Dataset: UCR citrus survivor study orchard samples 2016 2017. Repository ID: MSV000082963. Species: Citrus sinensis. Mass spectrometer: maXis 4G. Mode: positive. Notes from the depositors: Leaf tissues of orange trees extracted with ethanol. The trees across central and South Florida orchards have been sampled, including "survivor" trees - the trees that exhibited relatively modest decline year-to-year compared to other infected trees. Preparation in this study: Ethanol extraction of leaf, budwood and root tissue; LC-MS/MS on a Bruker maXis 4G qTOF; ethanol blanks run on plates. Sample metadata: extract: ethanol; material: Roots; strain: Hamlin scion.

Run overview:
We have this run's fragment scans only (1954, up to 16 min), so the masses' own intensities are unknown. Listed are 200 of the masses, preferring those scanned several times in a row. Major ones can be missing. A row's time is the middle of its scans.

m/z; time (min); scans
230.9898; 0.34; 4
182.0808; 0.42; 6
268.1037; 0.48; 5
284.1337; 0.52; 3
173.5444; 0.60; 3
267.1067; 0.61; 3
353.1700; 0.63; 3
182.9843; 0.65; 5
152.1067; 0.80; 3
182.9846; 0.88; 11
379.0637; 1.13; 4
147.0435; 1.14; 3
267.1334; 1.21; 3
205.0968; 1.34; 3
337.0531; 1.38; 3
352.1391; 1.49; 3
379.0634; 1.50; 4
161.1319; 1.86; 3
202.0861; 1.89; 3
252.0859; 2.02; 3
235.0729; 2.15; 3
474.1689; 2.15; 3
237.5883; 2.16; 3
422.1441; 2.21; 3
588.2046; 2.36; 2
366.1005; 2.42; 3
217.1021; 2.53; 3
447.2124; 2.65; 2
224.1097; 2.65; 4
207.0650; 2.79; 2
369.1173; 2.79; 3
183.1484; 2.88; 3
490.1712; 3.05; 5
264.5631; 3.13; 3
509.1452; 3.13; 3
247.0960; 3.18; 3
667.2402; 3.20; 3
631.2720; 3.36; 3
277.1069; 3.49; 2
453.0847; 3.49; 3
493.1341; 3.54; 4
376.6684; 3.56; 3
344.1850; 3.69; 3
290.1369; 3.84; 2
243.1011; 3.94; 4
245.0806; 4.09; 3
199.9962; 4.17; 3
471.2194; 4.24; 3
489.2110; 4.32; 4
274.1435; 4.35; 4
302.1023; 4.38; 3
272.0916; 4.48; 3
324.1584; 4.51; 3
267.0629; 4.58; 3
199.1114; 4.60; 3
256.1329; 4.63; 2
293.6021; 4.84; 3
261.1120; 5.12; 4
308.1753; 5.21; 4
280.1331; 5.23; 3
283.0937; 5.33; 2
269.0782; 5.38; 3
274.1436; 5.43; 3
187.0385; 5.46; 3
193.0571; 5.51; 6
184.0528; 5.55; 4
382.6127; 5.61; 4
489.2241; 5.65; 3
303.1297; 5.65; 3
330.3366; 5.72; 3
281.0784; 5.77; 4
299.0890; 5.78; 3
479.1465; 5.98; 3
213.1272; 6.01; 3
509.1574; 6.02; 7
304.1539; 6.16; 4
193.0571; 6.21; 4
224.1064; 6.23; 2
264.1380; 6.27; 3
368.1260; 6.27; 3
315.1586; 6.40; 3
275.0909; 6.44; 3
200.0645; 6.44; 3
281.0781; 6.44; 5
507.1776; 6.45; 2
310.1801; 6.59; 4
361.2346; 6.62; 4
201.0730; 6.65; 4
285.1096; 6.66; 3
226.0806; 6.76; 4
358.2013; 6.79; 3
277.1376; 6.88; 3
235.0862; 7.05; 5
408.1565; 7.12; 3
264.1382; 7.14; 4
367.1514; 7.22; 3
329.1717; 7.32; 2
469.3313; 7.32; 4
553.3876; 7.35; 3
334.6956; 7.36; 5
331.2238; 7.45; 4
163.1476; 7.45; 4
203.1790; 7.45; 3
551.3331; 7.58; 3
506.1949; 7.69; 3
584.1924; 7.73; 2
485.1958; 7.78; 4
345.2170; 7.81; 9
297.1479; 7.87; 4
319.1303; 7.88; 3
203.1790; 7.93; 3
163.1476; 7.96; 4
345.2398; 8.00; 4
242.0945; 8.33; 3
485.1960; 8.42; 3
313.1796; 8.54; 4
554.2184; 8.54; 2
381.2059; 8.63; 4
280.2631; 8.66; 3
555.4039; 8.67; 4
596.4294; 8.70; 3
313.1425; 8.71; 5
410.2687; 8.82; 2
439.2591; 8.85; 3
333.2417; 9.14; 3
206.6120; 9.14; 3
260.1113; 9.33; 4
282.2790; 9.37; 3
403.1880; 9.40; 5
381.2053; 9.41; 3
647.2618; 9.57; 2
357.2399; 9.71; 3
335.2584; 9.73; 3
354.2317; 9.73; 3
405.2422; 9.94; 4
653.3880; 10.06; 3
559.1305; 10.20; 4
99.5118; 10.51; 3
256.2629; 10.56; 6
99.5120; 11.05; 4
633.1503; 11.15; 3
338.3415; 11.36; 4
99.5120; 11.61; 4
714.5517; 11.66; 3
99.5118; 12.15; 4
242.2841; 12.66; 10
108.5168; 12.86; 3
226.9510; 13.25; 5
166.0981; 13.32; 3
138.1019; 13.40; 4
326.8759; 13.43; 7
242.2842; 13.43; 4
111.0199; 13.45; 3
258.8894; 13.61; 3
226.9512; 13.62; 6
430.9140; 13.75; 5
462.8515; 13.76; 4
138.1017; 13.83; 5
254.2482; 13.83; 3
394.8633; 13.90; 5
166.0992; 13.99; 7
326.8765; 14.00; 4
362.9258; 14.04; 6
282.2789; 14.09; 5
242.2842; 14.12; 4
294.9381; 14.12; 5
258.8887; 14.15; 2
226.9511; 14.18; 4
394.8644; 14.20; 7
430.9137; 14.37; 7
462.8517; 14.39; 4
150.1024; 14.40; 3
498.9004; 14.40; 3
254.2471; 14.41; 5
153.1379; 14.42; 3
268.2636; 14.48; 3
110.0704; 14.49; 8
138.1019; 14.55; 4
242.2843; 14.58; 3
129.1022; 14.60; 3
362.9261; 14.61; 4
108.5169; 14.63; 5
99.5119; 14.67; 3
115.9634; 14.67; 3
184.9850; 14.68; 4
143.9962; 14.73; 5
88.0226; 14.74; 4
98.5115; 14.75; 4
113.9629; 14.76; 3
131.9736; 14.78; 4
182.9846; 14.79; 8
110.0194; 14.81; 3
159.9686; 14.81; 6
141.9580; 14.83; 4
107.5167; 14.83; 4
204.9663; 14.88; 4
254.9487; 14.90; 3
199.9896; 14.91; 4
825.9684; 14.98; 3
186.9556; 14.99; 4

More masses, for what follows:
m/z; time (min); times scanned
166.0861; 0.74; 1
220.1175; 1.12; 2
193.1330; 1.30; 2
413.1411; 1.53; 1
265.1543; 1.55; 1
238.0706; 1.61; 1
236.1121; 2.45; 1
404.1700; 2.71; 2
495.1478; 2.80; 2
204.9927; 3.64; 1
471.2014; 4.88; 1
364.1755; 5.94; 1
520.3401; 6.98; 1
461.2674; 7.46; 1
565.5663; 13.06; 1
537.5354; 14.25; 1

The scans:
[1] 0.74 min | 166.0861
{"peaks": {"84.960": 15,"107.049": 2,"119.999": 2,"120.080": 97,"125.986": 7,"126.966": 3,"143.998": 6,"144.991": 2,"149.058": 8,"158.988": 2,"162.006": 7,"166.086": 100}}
[M+H]+ of C9H11NO2, probably Phenylalanine, NC(Cc1ccccc1)C(=O)O. This scan alone may not settle the call.
Chance of each structure for C9H11NO2 [M+H]+:
- Phenylalanine, NC(Cc1ccccc1)C(=O)O, p=0.83
- other, p=0.17
Annotated peaks:
- 120.080 = C8H10N+ phenylalanine immonium
- 166.086 = C9H12NO2+ (precursor)

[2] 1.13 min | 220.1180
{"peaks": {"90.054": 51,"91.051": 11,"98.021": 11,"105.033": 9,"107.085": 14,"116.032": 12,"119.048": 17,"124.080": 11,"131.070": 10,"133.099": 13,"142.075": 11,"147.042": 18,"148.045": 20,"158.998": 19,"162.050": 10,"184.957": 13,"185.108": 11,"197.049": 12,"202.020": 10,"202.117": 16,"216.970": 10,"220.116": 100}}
Tentatively pantothenic acid, CC(C)(CO)C(O)C(=O)NCCC(=O)O or a related isomer (C9H17NO5, [M+H]+).

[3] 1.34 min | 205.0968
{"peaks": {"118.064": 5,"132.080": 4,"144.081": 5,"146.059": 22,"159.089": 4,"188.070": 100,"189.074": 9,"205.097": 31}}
Tryptophan, C11H12N2O2, [M+H]+, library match (level 2). SMILES NC(Cc1c[nH]c2ccccc12)C(=O)O The spectrum does not separate it from O=C(O)CNCc1c[nH]c2ccccc12. Belongs to Organoheterocyclic compounds / Indoles and derivatives.
Annotated peaks:
- 118.064 = C8H8N+
- 132.080 = C9H10N+
- 144.081 = C10H10N+
- 146.059 = C9H8NO+
- 188.070 = C11H10NO2+
- 205.097 = C11H13N2O2+ (precursor)

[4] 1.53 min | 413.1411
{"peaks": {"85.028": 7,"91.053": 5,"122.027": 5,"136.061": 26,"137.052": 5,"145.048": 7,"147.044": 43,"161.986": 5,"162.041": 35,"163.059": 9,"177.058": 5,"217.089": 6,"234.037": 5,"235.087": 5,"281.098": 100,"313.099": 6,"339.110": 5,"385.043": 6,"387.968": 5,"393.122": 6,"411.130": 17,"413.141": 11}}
[M+H]+ of C15H20N6O8; probably N6-Threonylcarbamoyladenosine, CC(O)C(NC(=O)Nc1ncnc2c1ncn2C1OC(CO)C(O)C1O)C(=O)O or a near isomer. Class: Purine nucleosides.
Chance of each structure for C15H20N6O8 [M+H]+:
- N6-Threonylcarbamoyladenosine, CC(O)C(NC(=O)Nc1ncnc2c1ncn2C1OC(CO)C(O)C1O)C(=O)O, p=0.43
- CC(O)C(NC(=O)Nc1ncnc2c1ncn2C1(O)COC(CO)C1O)C(=O)O, p=0.09
- CC(O)C(NC(=O)Nc1ncnc2c1ncn2C1(CO)OCC(O)C1O)C(=O)O, p=0.05
- other, p=0.43
Annotated peaks:
- 85.028 = C4H5O2+
- 91.053 = C7H7+
- 147.044 = C9H7O2+
- 281.098 = C10H13N6O4+
- 413.141 = C15H21N6O8+ (precursor)

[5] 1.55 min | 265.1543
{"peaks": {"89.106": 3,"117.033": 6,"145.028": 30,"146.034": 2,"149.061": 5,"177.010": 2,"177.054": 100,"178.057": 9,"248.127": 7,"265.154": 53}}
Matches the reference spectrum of Feruloylputrescine. Formula C14H20N2O3, ion [M+H]+, structure COc1cc(C=CC(=O)NCCCCN)ccc1O. Belongs to Cinnamic acids and derivatives.
Annotated peaks:
- 89.106 = C4H13N2+
- 117.033 = C8H5O+
- 145.028 = C9H5O2+
- 149.061 = C9H9O2+
- 177.054 = C10H9O3+ feruloyl acylium
- 248.127 = C14H18NO3+
- 265.154 = C14H21N2O3+ (precursor)

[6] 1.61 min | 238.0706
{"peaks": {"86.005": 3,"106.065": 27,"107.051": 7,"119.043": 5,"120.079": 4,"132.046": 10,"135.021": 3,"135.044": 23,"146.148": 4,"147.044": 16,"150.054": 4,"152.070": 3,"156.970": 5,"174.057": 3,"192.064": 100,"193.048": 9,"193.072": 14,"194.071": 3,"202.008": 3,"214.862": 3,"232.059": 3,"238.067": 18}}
[M+H]+ of C11H11NO5; best candidate, uncertain: 3-[[carboxy(phenyl)methyl]amino]-3-oxopropanoic acid, O=C(O)CC(=O)NC(C(=O)O)c1ccccc1. Class: Carboxylic acids and derivatives.
Chance of each structure for C11H11NO5 [M+H]+:
- 3-[[carboxy(phenyl)methyl]amino]-3-oxopropanoic acid, O=C(O)CC(=O)NC(C(=O)O)c1ccccc1, p=0.70
- other, p=0.30
Annotated peaks:
- 106.065 = C7H8N+
- 120.079 = C8H10N+
- 135.044 = C8H7O2+
- 147.044 = C9H7O2+
- 192.064 = C10H10NO3+
- 193.048 = C10H9O4+

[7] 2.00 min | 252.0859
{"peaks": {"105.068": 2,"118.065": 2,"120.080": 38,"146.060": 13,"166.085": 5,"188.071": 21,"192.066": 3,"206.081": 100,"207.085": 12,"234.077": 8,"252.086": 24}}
[M+H]+ of C12H13NO5, probably n-carboxyacetyl-d-phenylalanine, O=C(O)CC(=O)NC(Cc1ccccc1)C(=O)O. Class: Carboxylic acids and derivatives.
Chance of each structure for C12H13NO5 [M+H]+:
- n-carboxyacetyl-d-phenylalanine, O=C(O)CC(=O)NC(Cc1ccccc1)C(=O)O, p=0.74
- other, p=0.26
Annotated peaks:
- 120.080 = C8H10N+ phenylalanine immonium
- 146.060 = C9H8NO+
- 166.085 = C9H12NO2+
- 188.071 = C11H10NO2+
- 206.081 = C11H12NO3+
- 234.077 = C12H12NO4+
- 252.086 = C12H14NO5+ (precursor)

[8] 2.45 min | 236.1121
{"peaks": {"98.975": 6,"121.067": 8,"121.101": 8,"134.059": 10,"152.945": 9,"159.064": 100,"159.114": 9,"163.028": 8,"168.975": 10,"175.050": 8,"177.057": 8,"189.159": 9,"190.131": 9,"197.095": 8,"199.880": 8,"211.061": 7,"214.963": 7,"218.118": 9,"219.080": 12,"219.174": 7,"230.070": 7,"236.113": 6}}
[M+NH4]+ of C9H14O6, probably triacetin, CC(=O)OCC(COC(C)=O)OC(C)=O. This scan alone may not settle the call.
Chance of each structure for C9H14O6 [M+NH4]+:
- triacetin, CC(=O)OCC(COC(C)=O)OC(C)=O, p=0.83
- other, p=0.17
Annotated peaks:
- 159.064 = C7H11O4+
- 236.113 = C9H18NO6+ (precursor)

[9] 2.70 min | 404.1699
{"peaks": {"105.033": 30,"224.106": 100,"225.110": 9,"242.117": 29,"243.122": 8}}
Tentatively O=C(NCC(OC1OC(CO)C(O)C(O)C1O)c1ccccc1)c1ccccc1 or a related isomer (C21H25NO7, [M+H]+).
Annotated peaks:
- 105.033 = C7H5O+
- 224.106 = C15H14NO+
- 242.117 = C15H16NO2+

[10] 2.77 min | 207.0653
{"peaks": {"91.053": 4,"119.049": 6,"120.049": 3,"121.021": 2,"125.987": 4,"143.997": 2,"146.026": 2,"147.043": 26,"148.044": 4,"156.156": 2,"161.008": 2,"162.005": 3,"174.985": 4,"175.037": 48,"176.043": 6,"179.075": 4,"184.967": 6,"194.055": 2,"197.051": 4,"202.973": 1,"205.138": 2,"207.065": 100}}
[M+H-H2O]+ of C11H12O5, probably Sinapic acid, COc1cc(C=CC(=O)O)cc(OC)c1O. Class: Cinnamic acids and derivatives. This scan alone may not settle the call.
Chance of each structure for C11H12O5 [M+H-H2O]+:
- Sinapic acid, COc1cc(C=CC(=O)O)cc(OC)c1O, p=0.78
- other, p=0.22
Annotated peaks:
- 91.053 = C7H7+ benzyl/tropylium
- 119.049 = C8H7O+
- 147.043 = C9H7O2+ coumaroyl acylium
- 175.037 = C10H7O3+
- 207.065 = C11H11O4+ (precursor)

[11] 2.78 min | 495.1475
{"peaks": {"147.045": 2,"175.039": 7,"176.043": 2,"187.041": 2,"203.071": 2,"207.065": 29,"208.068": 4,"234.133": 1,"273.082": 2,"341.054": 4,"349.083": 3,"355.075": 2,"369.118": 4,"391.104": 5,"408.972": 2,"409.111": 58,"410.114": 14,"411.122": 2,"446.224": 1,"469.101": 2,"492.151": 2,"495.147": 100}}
[M+Na]+ of C21H28O12; probably COc1cc(C=CC(=O)OCC2OC(OC(C)(C)C(=O)O)C(O)C(O)C2O)cc(OC)c1O or a near isomer. Class: Cinnamic acids and derivatives.
Annotated peaks:
- 175.039 = C10H7O3+
- 207.065 = C11H11O4+
- 391.104 = C19H19O9+
- 495.147 = C21H28NaO12+ (precursor)

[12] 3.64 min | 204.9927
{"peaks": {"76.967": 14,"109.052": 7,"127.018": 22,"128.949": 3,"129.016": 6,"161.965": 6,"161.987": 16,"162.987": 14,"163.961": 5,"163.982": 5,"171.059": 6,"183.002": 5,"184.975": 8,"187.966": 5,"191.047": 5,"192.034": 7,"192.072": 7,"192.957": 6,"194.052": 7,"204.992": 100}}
[M+H]+ of C7H6Cl2N2O; best candidate, uncertain: NC(=O)Nc1ccc(Cl)c(Cl)c1.

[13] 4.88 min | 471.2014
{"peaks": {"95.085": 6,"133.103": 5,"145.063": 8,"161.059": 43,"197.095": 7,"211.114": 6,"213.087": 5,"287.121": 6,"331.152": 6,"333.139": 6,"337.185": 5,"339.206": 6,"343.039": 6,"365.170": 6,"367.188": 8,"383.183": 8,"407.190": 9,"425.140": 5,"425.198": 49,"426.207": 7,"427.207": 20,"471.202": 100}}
[M+H]+ of C26H30O8; probably Limonin, CC1(C)OC2CC(=O)OCC23C1CC(=O)C1(C)C3CCC2(C)C(c3ccoc3)OC(=O)C3OC321 or a near isomer.
Chance of each structure for C26H30O8 [M+H]+:
- Limonin, CC1(C)OC2CC(=O)OCC23C1CC(=O)C1(C)C3CCC2(C)C(c3ccoc3)OC(=O)C3OC321, p=0.42
- CC1(C)OC2CC(=O)OCC23C1CC(=O)C1(C)C3CCC2(C)C(c3ccco3)OC(=O)C3OC321, p=0.20
- CC1(O)CC2CC(=O)OCC23C1CC(=O)C1(C)C3CCC2(C)C(c3ccoc3)OC(=O)C3OC321, p=0.11
- CC1(C)OC2CCC(=O)OC23C1CC(=O)C1(C)C3CCC2(C)C(c3ccoc3)OC(=O)C3OC321, p=0.06
- CC1(C)OC2CC(=O)OCC23C1C(=O)CC1(C)C3CCC2(C)C(c3ccoc3)OC(=O)C3OC321, p=0.04
- other, p=0.17
Annotated peaks:
- 95.085 = C7H11+
- 161.059 = C10H9O2+
- 197.095 = C14H13O+
- 331.152 = C19H23O5+
- 367.188 = C23H27O4+
- 383.183 = C23H27O5+
- 425.198 = C25H29O6+
- 471.202 = C26H31O8+ (precursor)

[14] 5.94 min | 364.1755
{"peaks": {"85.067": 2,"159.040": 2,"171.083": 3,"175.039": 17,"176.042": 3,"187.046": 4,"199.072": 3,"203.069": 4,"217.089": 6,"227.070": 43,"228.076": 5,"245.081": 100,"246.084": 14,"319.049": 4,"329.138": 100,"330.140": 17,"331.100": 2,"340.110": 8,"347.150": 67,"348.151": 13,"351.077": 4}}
Tentatively CC(C)CC(=O)OC1C(O)c2c(ccc3ccc(=O)oc23)OC1(C)C or a related isomer (C19H22O6, [M+NH4]+). Class: Coumarins and derivatives.
Chance of each structure for C19H22O6 [M+NH4]+:
- CC(C)CC(=O)OC1C(O)c2c(ccc3ccc(=O)oc23)OC1(C)C, p=0.34
- CC(C)CC(=O)OC1c2c(ccc3ccc(=O)oc23)OC(C)(C)C1O, p=0.08
- CCC(C)C(=O)OC1C(O)c2c(ccc3ccc(=O)oc23)OC1(C)C, p=0.06
- CCC(C)C(=O)OC1c2c(ccc3ccc(=O)oc23)OC(C)(C)C1O, p=0.03
- other, p=0.49
Annotated peaks:
- 175.039 = C10H7O3+
- 245.081 = C14H13O4+
- 329.138 = C19H21O5+
- 347.150 = C19H23O6+

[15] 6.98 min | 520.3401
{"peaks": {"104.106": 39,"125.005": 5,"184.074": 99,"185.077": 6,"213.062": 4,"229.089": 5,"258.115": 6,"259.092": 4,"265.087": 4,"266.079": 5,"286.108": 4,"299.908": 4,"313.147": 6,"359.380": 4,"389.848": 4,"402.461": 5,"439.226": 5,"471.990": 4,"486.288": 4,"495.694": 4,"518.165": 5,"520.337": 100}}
Fragments are those of a lysophosphatidylcholine. Mass fits LPC 18:2, C26H50NO7P, as [M+H]+. The chain is known only by its carbons and double bonds.
Annotated peaks:
- 104.106 = C5H14NO+
- 520.337 = C26H51NO7P+ (precursor)

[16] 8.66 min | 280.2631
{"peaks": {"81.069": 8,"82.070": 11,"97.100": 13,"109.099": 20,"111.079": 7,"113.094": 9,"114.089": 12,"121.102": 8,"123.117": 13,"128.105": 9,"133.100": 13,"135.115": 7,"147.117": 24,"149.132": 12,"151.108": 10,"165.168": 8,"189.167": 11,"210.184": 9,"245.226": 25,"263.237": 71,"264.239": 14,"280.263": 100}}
A weak lead: FA 18:2 amide, C18H33NO, [M+H]+.
Annotated peaks:
- 81.069 = C6H9+
- 97.100 = C7H13+
- 121.102 = C9H13+
- 123.117 = C9H15+
- 128.105 = C7H14NO+
- 133.100 = C10H13+
- 147.117 = C11H15+
- 149.132 = C11H17+
- 210.184 = C13H24NO+
- 245.226 = C18H29+
- 263.237 = C18H31O+
- 280.263 = C18H34NO+ (precursor)

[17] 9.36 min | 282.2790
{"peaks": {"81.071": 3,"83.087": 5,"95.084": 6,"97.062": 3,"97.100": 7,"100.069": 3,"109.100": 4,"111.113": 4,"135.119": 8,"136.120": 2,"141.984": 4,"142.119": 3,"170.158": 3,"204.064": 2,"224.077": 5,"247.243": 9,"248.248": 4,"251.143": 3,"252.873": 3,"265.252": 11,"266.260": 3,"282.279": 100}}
Likely the lipid FA 18:1 amide (C18H35NO, [M+H]+).

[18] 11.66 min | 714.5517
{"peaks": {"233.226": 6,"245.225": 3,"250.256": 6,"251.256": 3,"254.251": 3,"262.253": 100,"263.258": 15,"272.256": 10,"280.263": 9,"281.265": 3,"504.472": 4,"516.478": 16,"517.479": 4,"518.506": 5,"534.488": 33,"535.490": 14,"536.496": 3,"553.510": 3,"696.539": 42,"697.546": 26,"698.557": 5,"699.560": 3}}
A weak lead: HexCer 34:2;O3, C40H75NO9, [M+H]+.
Annotated peaks:
- 233.226 = C17H29+
- 262.253 = C18H32N+
- 272.256 = C16H34NO2+
- 280.263 = C18H34NO+
- 516.478 = C34H62NO2+
- 534.488 = C34H64NO3+
- 696.539 = C40H74NO8+

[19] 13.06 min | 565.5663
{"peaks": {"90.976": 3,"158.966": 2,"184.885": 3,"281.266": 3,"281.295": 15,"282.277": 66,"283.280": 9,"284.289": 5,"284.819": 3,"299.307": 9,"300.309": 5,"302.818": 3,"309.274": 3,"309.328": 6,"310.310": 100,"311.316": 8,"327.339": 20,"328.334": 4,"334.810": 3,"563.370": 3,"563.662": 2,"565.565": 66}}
[M+H]+ of C36H72N2O2; probably N-[2-(hexadecanoylamino)ethyl]octadecanamide, CCCCCCCCCCCCCCCCCC(=O)NCCNC(=O)CCCCCCCCCCCCCCC or a near isomer.
Annotated peaks:
- 281.295 = C18H37N2+
- 282.277 = C18H36NO+
- 299.307 = C18H39N2O+
- 309.328 = C20H41N2+
- 310.310 = C20H40NO+
- 327.339 = C20H43N2O+
- 565.565 = C36H73N2O2+ (precursor)

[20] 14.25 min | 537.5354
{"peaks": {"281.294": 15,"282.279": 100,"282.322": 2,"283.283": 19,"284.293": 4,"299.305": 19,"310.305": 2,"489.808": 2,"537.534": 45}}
Tentatively N-[2-(hexadecanoylamino)ethyl]hexadecanamide, CCCCCCCCCCCCCCCC(=O)NCCNC(=O)CCCCCCCCCCCCCCC or a related isomer (C34H68N2O2, [M+H]+). Class: Fatty Acyls.
Annotated peaks:
- 281.294 = C18H37N2+
- 282.279 = C18H36NO+
- 299.305 = C18H39N2O+
- 537.534 = C34H69N2O2+ (precursor)

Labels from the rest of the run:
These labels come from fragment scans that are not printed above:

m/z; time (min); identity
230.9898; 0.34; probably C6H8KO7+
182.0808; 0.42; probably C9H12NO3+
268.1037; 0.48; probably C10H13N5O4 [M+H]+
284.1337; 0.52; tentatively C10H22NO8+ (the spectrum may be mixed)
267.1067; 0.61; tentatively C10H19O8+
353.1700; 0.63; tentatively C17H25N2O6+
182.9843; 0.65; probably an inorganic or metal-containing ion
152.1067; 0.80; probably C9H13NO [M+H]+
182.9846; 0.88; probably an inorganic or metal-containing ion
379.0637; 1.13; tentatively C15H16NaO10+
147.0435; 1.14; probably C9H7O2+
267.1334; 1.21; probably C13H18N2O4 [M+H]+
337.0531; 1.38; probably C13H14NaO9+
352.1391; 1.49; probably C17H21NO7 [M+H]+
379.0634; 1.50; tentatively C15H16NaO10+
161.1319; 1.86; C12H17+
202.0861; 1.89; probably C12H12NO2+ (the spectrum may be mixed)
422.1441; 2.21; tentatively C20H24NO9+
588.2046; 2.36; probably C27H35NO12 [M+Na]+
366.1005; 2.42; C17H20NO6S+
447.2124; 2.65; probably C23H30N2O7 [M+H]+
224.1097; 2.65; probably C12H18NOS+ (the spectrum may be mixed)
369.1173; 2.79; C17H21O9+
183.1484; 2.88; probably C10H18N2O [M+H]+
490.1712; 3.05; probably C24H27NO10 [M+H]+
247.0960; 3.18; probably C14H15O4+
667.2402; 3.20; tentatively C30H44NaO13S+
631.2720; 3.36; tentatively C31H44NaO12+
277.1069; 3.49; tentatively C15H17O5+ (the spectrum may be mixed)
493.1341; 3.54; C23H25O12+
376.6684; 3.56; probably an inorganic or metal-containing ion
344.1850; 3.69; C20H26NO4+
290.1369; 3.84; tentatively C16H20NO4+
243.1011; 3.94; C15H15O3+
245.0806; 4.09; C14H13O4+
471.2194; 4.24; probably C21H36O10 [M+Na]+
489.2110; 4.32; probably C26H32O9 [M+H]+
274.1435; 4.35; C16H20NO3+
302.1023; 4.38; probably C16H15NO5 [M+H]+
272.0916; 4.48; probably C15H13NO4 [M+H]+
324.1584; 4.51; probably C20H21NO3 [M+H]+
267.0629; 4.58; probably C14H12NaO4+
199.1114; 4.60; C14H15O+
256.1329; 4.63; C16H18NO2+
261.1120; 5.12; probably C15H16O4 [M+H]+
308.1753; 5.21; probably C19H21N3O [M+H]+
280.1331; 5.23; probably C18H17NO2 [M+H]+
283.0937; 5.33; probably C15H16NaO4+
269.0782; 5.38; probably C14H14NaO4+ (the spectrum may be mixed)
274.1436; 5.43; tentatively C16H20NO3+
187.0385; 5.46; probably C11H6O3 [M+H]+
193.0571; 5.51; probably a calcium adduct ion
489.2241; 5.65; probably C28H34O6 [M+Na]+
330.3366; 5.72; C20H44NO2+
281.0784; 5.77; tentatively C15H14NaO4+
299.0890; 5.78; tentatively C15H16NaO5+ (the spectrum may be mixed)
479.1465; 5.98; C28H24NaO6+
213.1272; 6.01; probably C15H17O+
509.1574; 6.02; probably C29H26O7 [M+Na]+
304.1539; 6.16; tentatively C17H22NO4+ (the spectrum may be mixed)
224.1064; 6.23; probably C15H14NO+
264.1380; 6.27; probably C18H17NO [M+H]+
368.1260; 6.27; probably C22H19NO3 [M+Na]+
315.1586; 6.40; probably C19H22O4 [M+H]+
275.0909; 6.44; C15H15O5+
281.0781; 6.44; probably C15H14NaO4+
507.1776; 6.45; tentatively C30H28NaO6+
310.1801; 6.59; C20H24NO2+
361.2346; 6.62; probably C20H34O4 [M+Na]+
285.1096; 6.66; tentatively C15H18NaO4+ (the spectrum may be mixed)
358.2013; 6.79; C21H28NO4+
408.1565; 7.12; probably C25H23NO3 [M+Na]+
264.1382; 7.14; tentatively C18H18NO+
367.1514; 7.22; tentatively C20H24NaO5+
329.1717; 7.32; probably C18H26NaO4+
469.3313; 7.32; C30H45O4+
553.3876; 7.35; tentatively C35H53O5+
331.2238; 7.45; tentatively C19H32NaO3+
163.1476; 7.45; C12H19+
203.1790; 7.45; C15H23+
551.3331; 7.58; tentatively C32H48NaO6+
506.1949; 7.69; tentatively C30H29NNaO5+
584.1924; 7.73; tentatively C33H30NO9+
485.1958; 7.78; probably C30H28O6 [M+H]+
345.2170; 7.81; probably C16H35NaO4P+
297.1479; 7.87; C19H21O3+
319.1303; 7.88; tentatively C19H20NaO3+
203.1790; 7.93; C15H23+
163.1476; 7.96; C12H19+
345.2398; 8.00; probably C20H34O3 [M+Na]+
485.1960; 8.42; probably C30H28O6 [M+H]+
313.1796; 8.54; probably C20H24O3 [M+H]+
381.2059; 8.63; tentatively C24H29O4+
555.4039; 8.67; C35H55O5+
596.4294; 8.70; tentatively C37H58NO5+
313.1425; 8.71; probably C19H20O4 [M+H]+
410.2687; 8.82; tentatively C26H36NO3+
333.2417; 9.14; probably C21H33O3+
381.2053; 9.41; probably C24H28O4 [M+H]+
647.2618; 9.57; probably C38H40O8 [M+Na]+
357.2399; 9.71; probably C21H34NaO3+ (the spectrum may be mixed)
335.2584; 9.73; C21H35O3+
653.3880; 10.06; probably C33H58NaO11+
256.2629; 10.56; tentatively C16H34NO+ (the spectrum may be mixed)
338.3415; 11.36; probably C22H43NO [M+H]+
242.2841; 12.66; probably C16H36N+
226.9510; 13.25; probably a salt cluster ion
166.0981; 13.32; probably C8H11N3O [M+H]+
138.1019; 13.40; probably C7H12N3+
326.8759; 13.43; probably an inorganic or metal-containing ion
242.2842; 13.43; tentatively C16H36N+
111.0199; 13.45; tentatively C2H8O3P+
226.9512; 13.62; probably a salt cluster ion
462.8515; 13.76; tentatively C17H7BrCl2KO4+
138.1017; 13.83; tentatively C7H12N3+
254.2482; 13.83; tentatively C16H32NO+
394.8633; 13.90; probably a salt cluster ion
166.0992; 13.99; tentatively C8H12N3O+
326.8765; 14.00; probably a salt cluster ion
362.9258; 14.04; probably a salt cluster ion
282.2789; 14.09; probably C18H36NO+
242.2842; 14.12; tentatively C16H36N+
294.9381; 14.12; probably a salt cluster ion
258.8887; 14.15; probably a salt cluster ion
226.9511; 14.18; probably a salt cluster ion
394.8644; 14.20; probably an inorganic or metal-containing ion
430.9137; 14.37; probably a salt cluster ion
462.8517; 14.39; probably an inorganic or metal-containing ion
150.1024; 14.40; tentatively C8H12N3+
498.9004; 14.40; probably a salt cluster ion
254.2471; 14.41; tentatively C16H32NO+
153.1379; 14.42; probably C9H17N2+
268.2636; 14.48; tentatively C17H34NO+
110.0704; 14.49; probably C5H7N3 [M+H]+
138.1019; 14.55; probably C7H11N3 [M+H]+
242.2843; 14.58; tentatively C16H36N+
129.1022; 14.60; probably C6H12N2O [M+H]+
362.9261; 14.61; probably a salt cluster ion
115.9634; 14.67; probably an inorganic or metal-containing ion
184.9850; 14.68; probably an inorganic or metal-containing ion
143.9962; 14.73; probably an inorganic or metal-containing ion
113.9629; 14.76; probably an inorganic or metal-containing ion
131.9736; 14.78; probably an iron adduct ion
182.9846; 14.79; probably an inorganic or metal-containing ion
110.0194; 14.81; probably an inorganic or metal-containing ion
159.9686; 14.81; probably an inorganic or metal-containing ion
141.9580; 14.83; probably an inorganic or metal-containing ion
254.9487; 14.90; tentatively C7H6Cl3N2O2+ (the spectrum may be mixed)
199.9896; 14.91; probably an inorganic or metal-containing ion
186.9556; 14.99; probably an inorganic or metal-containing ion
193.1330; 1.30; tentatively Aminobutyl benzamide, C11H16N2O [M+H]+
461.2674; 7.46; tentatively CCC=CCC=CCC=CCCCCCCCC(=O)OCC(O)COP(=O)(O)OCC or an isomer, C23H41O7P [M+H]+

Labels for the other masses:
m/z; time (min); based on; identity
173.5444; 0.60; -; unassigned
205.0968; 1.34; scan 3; putatively Tryptophan or an isomer, C11H12N2O2 [M+H]+
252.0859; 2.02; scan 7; likely n-carboxyacetyl-d-phenylalanine, C12H13NO5 [M+H]+
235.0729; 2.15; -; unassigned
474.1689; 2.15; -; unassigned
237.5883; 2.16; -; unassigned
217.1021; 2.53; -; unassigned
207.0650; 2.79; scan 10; likely Sinapic acid, C11H12O5 [M+H-H2O]+
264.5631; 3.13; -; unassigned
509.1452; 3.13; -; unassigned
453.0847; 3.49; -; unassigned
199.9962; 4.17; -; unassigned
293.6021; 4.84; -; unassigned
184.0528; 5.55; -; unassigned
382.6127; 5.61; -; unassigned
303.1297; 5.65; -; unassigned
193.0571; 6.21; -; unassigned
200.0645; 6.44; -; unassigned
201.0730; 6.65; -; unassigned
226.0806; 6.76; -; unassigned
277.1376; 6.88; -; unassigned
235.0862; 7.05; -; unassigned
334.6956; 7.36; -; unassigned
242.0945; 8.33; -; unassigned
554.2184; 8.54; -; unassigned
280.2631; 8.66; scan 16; tentatively FA 18:2 amide, C18H33NO [M+H]+
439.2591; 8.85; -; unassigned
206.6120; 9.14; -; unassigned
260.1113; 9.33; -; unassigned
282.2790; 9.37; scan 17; likely FA 18:1 amide, C18H35NO [M+H]+, usually a lab contaminant
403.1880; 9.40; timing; probably [M+Na]+ of the molecule that gives 381.2053 (C24H28O4)
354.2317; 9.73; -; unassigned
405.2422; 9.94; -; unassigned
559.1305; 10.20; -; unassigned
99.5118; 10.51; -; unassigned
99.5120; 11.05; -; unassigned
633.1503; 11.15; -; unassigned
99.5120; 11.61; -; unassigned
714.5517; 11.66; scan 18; tentatively HexCer 34:2;O3, C40H75NO9 [M+H]+
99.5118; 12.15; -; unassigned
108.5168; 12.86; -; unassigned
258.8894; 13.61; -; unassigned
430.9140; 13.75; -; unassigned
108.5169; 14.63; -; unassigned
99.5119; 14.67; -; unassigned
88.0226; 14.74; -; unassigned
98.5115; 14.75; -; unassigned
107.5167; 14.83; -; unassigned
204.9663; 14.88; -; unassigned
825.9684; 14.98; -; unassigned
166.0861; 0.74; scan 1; likely Phenylalanine, C9H11NO2 [M+H]+
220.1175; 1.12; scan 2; tentatively pantothenic acid or an isomer, C9H17NO5 [M+H]+
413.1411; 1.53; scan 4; likely N6-Threonylcarbamoyladenosine or an isomer, C15H20N6O8 [M+H]+
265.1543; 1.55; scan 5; putatively Feruloylputrescine, C14H20N2O3 [M+H]+
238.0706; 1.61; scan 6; tentatively 3-[[carboxy(phenyl)methyl]amino]-3-oxopropanoic acid, C11H11NO5 [M+H]+
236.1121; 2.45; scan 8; likely triacetin, C9H14O6 [M+NH4]+
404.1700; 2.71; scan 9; tentatively O=C(NCC(OC1OC(CO)C(O)C(O)C1O)c1ccccc1)c1ccccc1 or an isomer, C21H25NO7 [M+H]+
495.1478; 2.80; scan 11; likely COc1cc(C=CC(=O)OCC2OC(OC(C)(C)C(=O)O)C(O)C(O)C2O)cc(OC)c1O or an isomer, C21H28O12 [M+Na]+
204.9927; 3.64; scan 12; tentatively NC(=O)Nc1ccc(Cl)c(Cl)c1, C7H6Cl2N2O [M+H]+
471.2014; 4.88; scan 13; likely Limonin or an isomer, C26H30O8 [M+H]+
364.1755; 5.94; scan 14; tentatively CC(C)CC(=O)OC1C(O)c2c(ccc3ccc(=O)oc23)OC1(C)C or an isomer, C19H22O6 [M+NH4]+
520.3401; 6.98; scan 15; LPC 18:2, C26H50NO7P [M+H]+
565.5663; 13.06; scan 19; likely N-[2-(hexadecanoylamino)ethyl]octadecanamide or an isomer, C36H72N2O2 [M+H]+, usually a lab contaminant
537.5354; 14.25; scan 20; tentatively N-[2-(hexadecanoylamino)ethyl]hexadecanamide or an isomer, C34H68N2O2 [M+H]+, usually a lab contaminant

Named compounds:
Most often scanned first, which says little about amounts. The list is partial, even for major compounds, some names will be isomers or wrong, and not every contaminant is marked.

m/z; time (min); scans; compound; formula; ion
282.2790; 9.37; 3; likely FA 18:1 amide, usually a lab contaminant; C18H35NO; [M+H]+
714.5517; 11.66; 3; tentatively HexCer 34:2;O3; C40H75NO9; [M+H]+
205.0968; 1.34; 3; putatively Tryptophan or an isomer; C11H12N2O2; [M+H]+
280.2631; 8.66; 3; tentatively FA 18:2 amide; C18H33NO; [M+H]+
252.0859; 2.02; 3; likely n-carboxyacetyl-d-phenylalanine; C12H13NO5; [M+H]+
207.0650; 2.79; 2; likely Sinapic acid; C11H12O5; [M+H-H2O]+
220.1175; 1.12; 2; tentatively pantothenic acid or an isomer; C9H17NO5; [M+H]+
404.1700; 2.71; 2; tentatively O=C(NCC(OC1OC(CO)C(O)C(O)C1O)c1ccccc1)c1ccccc1 or an isomer; C21H25NO7; [M+H]+
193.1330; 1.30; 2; tentatively Aminobutyl benzamide; C11H16N2O; [M+H]+
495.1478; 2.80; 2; likely COc1cc(C=CC(=O)OCC2OC(OC(C)(C)C(=O)O)C(O)C(O)C2O)cc(OC)c1O or an isomer; C21H28O12; [M+Na]+
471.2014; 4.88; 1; likely Limonin or an isomer; C26H30O8; [M+H]+
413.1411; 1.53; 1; likely N6-Threonylcarbamoyladenosine or an isomer; C15H20N6O8; [M+H]+
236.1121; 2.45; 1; likely triacetin; C9H14O6; [M+NH4]+
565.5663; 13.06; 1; likely N-[2-(hexadecanoylamino)ethyl]octadecanamide or an isomer, usually a lab contaminant; C36H72N2O2; [M+H]+
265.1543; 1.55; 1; putatively Feruloylputrescine; C14H20N2O3; [M+H]+
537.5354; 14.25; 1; tentatively N-[2-(hexadecanoylamino)ethyl]hexadecanamide or an isomer, usually a lab contaminant; C34H68N2O2; [M+H]+
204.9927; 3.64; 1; tentatively NC(=O)Nc1ccc(Cl)c(Cl)c1; C7H6Cl2N2O; [M+H]+
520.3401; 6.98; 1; LPC 18:2; C26H50NO7P; [M+H]+
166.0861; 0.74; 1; likely Phenylalanine; C9H11NO2; [M+H]+
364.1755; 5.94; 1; tentatively CC(C)CC(=O)OC1C(O)c2c(ccc3ccc(=O)oc23)OC1(C)C or an isomer; C19H22O6; [M+NH4]+
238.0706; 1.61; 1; tentatively 3-[[carboxy(phenyl)methyl]amino]-3-oxopropanoic acid; C11H11NO5; [M+H]+
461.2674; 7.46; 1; tentatively CCC=CCC=CCC=CCCCCCCCC(=O)OCC(O)COP(=O)(O)OCC or an isomer; C23H41O7P; [M+H]+